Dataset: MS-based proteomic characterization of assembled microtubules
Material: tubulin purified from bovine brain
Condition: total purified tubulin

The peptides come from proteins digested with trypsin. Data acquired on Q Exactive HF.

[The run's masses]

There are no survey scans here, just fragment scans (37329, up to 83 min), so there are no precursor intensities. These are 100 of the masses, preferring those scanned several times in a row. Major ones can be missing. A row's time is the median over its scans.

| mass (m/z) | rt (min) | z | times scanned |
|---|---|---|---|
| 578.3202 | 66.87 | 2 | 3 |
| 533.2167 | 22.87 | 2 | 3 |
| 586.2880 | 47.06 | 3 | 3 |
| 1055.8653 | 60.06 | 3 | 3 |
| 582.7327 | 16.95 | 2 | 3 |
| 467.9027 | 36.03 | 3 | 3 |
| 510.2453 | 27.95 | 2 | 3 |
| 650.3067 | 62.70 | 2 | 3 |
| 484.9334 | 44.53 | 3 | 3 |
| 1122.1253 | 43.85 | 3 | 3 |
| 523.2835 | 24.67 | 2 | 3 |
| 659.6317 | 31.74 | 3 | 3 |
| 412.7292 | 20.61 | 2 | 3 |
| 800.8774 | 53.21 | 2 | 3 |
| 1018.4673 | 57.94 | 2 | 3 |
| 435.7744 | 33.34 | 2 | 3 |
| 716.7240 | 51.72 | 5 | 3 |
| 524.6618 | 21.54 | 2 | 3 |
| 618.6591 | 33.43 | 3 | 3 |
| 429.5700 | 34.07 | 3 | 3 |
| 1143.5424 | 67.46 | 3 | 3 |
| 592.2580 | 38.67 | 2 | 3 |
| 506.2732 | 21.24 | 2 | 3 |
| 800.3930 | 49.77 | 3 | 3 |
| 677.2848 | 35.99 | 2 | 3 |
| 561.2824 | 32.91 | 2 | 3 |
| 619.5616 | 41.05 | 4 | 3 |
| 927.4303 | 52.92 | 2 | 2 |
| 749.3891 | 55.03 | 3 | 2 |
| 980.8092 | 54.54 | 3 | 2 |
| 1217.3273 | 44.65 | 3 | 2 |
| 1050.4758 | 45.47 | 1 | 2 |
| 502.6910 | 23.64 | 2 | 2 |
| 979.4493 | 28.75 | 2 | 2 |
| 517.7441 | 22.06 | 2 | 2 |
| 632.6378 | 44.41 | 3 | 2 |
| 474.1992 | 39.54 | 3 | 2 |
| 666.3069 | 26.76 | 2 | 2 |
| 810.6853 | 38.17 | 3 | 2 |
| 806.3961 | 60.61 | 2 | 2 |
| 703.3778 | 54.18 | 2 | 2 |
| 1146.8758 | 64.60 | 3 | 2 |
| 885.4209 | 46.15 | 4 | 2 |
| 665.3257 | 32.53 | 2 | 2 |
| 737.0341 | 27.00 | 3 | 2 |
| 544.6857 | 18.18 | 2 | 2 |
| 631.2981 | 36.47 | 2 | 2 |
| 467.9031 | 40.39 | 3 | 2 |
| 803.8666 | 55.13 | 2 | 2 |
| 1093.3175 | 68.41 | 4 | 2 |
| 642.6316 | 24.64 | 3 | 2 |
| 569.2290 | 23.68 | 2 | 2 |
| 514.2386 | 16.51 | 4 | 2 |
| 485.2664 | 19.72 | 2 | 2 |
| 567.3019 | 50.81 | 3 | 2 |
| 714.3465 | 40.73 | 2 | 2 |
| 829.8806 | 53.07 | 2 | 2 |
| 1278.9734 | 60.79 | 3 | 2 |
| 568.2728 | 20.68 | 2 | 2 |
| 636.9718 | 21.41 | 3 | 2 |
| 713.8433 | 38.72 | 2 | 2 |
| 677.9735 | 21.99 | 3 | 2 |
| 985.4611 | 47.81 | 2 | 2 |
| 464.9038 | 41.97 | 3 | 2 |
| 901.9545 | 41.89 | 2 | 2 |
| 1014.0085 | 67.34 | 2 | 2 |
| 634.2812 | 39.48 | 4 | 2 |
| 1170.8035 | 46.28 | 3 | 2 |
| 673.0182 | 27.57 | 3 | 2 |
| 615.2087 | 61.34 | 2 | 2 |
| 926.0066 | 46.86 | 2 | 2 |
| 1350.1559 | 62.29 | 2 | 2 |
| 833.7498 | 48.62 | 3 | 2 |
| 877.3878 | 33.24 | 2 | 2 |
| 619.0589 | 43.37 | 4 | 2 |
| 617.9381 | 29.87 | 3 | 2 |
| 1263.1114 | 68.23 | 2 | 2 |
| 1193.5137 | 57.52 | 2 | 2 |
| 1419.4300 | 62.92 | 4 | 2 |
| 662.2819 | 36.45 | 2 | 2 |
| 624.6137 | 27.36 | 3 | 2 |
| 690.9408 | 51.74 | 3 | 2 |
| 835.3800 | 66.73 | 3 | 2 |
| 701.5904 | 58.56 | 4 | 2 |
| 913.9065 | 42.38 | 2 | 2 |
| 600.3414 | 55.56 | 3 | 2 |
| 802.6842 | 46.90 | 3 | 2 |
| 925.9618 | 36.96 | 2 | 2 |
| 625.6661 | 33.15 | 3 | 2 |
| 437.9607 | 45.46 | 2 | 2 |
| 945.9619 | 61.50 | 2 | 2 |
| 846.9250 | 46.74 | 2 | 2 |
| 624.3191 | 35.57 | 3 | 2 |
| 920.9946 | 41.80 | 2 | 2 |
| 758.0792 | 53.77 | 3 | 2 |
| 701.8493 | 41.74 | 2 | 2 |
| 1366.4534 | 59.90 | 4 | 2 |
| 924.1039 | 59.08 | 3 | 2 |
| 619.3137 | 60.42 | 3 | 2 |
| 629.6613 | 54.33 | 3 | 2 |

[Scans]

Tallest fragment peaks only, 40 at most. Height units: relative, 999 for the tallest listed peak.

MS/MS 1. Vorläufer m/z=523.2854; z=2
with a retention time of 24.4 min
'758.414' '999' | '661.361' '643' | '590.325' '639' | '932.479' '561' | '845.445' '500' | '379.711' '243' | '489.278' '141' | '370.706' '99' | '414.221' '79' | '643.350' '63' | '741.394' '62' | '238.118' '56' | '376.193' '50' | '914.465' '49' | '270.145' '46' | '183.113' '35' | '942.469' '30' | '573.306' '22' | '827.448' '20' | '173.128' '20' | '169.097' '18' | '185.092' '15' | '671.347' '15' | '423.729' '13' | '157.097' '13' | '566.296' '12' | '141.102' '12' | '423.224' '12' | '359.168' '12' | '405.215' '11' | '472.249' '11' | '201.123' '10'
Best candidate: LSSPATLNSR (prob. 99%)
Source protein: Trypsin (P00761, Sus scrofa), a common contaminant
Marked peaks: {"141.10": "internal PA-CO", "157.10": "internal SP-CO", "169.10": "internal PA", "173.13": "a2", "183.11": "b2-H2O", "185.09": "internal SP", "201.12": "b2", "270.15": "b3-H2O", "359.17": "y3-NH3", "370.71": "y7-H2O^2", "376.19": "y3", "379.71": "y7^2", "414.22": "y8-H2O^2", "423.22": "y8^2", "472.25": "y4-NH3", "489.28": "y4", "590.33": "y5", "643.35": "y6-H2O", "661.36": "y6", "741.39": "y7-NH3", "758.41": "y7", "845.45": "y8", "914.47": "y9-H2O", "932.48": "y9"}

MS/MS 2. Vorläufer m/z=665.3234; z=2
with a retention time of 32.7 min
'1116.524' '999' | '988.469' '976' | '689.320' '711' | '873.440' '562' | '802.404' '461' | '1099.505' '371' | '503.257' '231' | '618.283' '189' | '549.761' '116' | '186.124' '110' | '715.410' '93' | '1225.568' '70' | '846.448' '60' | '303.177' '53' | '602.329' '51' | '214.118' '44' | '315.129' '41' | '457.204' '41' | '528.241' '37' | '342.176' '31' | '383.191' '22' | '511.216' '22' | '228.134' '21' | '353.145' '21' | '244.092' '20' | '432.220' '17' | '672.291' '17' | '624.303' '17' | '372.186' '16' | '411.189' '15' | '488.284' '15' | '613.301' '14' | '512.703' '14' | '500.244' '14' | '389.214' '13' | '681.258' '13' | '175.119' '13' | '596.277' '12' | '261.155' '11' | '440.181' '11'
Best candidate: NVQDAIADAEQR (prob. 99%)
Source protein: Keratin, type II cytoskeletal 2 epidermal (KRT2, P35908, Homo sapiens) (or a close relative), a common contaminant
Marked peaks: {"175.12": "y1", "186.12": "a2", "214.12": "b2", "228.13": "internal VQ", "244.09": "internal QD", "303.18": "y2", "315.13": "internal QDA", "342.18": "b3", "432.22": "y3", "440.18": "b4-NH3", "457.20": "b4", "500.24": "a5", "503.26": "y4", "511.22": "b5-NH3", "528.24": "b5", "549.76": "y10-H2O^2", "618.28": "y5", "624.30": "b6-NH3", "672.29": "y6-NH3", "689.32": "y6", "802.40": "y7", "873.44": "y8", "988.47": "y9", "1099.51": "y10-NH3", "1116.52": "y10"}

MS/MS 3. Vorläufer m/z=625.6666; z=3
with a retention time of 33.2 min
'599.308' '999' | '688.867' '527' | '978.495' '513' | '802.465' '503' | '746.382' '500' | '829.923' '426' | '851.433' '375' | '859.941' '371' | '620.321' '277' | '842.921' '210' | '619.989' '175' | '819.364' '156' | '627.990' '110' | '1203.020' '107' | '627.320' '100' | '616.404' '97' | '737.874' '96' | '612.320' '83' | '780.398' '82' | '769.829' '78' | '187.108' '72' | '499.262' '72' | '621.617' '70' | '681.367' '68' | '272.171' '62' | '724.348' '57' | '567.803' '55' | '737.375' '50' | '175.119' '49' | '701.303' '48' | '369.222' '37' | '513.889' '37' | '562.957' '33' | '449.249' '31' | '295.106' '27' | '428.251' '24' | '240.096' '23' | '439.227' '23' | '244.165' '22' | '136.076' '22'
Best candidate: RNLDIERPTYTNLNR (prob. 99%)
Source protein: Tubulin alpha-1B chain (P81947) (or a close relative)
Marked peaks: {"136.08": "imm Y", "175.12": "y1", "449.25": "b7^2", "499.26": "b4", "567.80": "y9^2", "619.99": "precursor-NH3^3", "620.32": "precursor-NH3^3 iso1", "688.87": "y11^2", "737.38": "b12^2", "737.87": "y12-NH3^2", "746.38": "y12^2", "780.40": "y6", "851.43": "y14-NH3^2", "859.94": "y14^2", "978.50": "y8"}

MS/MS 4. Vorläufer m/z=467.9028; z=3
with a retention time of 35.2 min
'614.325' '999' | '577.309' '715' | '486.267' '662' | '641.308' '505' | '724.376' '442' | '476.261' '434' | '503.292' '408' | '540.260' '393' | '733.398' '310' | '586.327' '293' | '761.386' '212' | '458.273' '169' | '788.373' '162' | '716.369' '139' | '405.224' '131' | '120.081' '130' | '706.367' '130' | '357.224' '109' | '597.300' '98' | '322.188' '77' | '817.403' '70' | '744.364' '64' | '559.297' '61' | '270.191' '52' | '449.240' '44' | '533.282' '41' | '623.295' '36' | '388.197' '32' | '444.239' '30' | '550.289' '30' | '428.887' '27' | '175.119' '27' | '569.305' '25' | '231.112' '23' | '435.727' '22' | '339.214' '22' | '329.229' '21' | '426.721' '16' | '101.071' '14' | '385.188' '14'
Best candidate: RISEQFTAM(ox)FR (prob. 99%)
Source protein: Tubulin beta-2B chain (TUBB2B, Q6B856) (or a close relative)
Marked peaks: {"101.07": "imm Q", "120.08": "imm F", "175.12": "y1", "270.19": "b2", "322.19": "y2", "329.23": "a3", "339.21": "b3-H2O", "357.22": "b3", "405.22": "y3-CH4SO", "458.27": "a4", "476.26": "y4-CH4SO", "486.27": "b4", "540.26": "y4", "577.31": "y5-CH4SO", "586.33": "a5", "597.30": "b5-NH3", "614.33": "b5", "623.30": "y10^2", "641.31": "y5", "724.38": "y6-CH4SO", "733.40": "a6", "744.36": "b6-NH3", "761.39": "b6", "788.37": "y6"}

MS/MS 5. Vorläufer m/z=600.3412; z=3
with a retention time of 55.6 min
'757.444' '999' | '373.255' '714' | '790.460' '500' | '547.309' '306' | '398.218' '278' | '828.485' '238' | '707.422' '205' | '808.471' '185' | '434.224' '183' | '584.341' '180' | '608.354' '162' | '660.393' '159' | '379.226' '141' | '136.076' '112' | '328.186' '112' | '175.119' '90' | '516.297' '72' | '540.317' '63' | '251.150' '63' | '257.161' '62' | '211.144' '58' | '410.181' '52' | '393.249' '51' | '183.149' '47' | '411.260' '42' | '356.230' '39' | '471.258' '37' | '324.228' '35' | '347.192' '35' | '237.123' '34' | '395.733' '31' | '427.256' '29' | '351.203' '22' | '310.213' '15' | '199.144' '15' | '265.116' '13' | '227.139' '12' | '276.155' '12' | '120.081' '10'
Best candidate: IHFPLVTYAPIISAEK (prob. 99%)
Source protein: Tubulin alpha-8 chain (TUBA8, Q2HJB8)
Marked peaks: {"120.08": "imm F", "136.08": "imm Y", "183.15": "internal PL-CO", "211.14": "internal PL", "237.12": "internal TY-CO", "251.15": "b2", "265.12": "internal TY", "276.16": "y2", "310.21": "internal PLV", "324.23": "internal PII", "347.19": "y3", "379.23": "y7^2", "395.73": "b7-H2O^2", "398.22": "b3", "411.26": "internal PLVT", "434.22": "y4", "547.31": "y5", "608.35": "b5", "660.39": "y6", "707.42": "b6", "757.44": "y7", "790.46": "b7-H2O", "808.47": "b7", "828.49": "y8"}

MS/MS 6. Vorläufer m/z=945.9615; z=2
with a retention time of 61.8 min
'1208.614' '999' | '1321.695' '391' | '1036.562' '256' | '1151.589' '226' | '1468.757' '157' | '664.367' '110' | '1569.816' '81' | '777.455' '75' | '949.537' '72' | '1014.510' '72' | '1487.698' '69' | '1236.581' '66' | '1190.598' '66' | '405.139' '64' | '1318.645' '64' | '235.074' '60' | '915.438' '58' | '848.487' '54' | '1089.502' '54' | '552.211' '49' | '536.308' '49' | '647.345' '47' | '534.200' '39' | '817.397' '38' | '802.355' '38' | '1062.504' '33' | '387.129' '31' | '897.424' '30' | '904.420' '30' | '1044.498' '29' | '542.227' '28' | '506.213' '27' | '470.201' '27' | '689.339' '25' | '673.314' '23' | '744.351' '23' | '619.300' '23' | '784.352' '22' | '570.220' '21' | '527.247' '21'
Best candidate: M(ox)SSTFIGN(deam)STAIQELFK (prob. 99%)
Source protein: Tubulin beta-3 chain (TUBB3, Q2T9S0)
Marked peaks: {"235.07": "b2", "405.14": "b4-H2O", "536.31": "y4", "542.23": "a5", "552.21": "b5-H2O", "570.22": "b5", "647.35": "y5-NH3", "664.37": "y5", "777.46": "y6", "848.49": "y7", "949.54": "y8", "1036.56": "y9", "1151.59": "y10", "1190.60": "y11-H2O", "1208.61": "y11", "1321.70": "y12", "1468.76": "y13", "1569.82": "y14"}

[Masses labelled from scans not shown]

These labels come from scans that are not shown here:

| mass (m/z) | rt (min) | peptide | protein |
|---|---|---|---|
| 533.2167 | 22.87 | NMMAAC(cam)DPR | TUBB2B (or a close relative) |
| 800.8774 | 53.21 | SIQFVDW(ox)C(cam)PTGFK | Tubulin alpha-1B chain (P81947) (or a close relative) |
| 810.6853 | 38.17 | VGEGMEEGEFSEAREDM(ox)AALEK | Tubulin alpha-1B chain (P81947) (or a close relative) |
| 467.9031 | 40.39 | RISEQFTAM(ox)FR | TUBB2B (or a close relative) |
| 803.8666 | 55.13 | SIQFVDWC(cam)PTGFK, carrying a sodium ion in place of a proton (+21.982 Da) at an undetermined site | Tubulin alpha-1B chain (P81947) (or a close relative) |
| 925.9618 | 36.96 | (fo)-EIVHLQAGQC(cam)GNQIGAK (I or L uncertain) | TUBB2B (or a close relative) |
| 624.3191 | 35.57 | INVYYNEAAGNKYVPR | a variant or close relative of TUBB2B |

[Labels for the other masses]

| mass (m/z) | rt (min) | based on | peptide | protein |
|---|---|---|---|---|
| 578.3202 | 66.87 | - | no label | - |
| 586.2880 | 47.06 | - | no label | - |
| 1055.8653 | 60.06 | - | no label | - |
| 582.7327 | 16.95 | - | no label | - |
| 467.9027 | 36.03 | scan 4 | RISEQFTAM(ox)FR | TUBB2B (or a close relative) |
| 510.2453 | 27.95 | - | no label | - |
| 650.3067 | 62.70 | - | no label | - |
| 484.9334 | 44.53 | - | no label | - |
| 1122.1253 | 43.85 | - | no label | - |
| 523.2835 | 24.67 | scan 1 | LSSPATLNSR | Trypsin (P00761) of Sus scrofa, a contaminant |
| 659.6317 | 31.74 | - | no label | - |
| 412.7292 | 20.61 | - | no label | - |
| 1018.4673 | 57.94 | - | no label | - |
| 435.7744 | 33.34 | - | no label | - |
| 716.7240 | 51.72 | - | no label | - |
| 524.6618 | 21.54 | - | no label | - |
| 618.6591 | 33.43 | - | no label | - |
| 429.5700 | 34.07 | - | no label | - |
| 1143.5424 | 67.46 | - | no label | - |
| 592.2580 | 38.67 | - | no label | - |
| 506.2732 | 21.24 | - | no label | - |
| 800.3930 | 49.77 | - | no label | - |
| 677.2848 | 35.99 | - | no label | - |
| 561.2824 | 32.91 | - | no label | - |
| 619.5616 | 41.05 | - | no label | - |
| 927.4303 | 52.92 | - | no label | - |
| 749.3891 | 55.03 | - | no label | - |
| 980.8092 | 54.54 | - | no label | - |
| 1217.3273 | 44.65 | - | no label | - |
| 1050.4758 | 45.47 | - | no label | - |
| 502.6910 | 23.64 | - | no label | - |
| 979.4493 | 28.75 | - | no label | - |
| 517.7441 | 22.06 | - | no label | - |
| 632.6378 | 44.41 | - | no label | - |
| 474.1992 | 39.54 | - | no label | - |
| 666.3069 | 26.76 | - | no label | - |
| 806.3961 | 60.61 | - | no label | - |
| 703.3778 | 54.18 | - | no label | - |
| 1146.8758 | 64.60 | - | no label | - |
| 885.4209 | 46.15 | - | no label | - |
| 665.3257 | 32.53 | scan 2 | NVQDAIADAEQR | KRT2 of Homo sapiens (or a close relative), a contaminant |
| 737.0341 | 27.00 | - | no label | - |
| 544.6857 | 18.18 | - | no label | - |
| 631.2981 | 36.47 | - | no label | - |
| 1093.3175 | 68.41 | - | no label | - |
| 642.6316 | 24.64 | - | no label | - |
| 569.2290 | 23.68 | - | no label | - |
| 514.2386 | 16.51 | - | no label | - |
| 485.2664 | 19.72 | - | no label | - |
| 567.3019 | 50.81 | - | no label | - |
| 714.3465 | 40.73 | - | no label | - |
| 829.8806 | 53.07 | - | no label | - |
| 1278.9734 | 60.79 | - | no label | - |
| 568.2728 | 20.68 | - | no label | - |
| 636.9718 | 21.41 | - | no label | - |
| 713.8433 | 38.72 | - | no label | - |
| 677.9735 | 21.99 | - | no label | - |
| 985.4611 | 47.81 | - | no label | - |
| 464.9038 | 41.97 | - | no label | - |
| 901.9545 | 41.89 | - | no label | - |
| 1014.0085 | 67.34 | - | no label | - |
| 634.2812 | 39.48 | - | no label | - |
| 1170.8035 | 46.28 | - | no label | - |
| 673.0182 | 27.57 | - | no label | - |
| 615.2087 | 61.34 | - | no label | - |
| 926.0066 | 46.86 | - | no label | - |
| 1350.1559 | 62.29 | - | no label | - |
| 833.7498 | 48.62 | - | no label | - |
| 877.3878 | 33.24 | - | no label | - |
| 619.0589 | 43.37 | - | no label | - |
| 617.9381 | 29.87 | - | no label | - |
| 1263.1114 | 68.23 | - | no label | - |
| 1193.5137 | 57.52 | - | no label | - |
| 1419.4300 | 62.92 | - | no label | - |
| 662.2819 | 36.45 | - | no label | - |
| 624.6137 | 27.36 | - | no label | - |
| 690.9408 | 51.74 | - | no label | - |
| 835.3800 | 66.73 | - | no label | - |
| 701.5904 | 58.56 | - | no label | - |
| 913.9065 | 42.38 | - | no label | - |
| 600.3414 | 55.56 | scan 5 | IHFPLVTYAPIISAEK | TUBA8 |
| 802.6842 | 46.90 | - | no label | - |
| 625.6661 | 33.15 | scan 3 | RNLDIERPTYTNLNR | Tubulin alpha-1B chain (P81947) (or a close relative) |
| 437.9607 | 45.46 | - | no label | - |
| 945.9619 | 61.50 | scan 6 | M(ox)SSTFIGN(deam)STAIQELFK | TUBB3 |
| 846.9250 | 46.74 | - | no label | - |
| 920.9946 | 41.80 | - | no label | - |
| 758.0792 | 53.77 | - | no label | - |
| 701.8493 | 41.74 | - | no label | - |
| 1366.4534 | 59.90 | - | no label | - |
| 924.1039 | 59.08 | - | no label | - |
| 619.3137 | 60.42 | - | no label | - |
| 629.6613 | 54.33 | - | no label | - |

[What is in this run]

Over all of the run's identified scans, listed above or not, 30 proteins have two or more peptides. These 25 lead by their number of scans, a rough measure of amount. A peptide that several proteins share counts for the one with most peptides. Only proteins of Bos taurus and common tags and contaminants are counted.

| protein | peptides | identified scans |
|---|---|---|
| Tubulin alpha-1B chain (P81947) | 154 | 1117 |
| Tubulin beta-2B chain (TUBB2B, Q6B856) | 157 | 1021 |
| Tubulin beta-3 chain (TUBB3, Q2T9S0) | 54 | 244 |
| Tubulin beta-4B chain (TUBB4B, Q3MHM5) | 27 | 206 |
| Tubulin alpha-1D chain (TUBA1D, Q2HJ86) (or a close relative) | 6 | 67 |
| Tubulin beta-4A chain (TUBB4A, Q3ZBU7) | 14 | 62 |
| Trypsin (P00761, Sus scrofa), a common contaminant | 18 | 52 |
| Keratin, type II cytoskeletal 1 (KRT1, P04264, Homo sapiens), a common contaminant | 34 | 51 |
| Keratin, type I cytoskeletal 10 (KRT10, P13645, Homo sapiens), a common contaminant | 34 | 48 |
| Tubulin alpha-4A chain (TUBA4A, P81948) | 19 | 43 |
| Keratin, type I cytoskeletal 9 (KRT9, P35527, Homo sapiens), a common contaminant | 26 | 34 |
| Keratin, type II cytoskeletal 2 epidermal (KRT2, P35908, Homo sapiens), a common contaminant | 26 | 34 |
| Keratin, type I cytoskeletal 16 (KRT16, P08779, Homo sapiens), a common contaminant | 23 | 25 |
| Keratin, type II cytoskeletal 6A (KRT6A, P02538, Homo sapiens), a common contaminant | 14 | 14 |
| Tubulin beta-5 chain (TUBB5, Q2KJD0) | 5 | 14 |
| Tubulin alpha-8 chain (TUBA8, Q2HJB8) | 8 | 13 |
| Keratin, type I cytoskeletal 14 (KRT14, P02533, Homo sapiens), a common contaminant | 8 | 12 |
| Keratin, type II cytoskeletal 5 (KRT5, Q5XQN5) | 9 | 10 |
| Tubulin beta-6 chain (TUBB6, Q2HJ81) | 4 | 6 |
| Keratin, type I cytoskeletal 17 (KRT17, Q04695, Homo sapiens), a common contaminant | 5 | 5 |
| Tubulin alpha-3 chain (TUBA3, Q32KN8) | 2 | 5 |
| Keratin, type II cytoskeletal 5 (KRT5, P13647, Homo sapiens), a common contaminant | 3 | 4 |
| Glycogen phosphorylase, brain form (PYGB, Q3B7M9) | 2 | 4 |
| Desmoglein-1 (DSG1, Q02413, Homo sapiens), a common contaminant | 3 | 3 |
| Filaggrin-2 (FLG2, Q5D862, Homo sapiens), a common contaminant | 3 | 3 |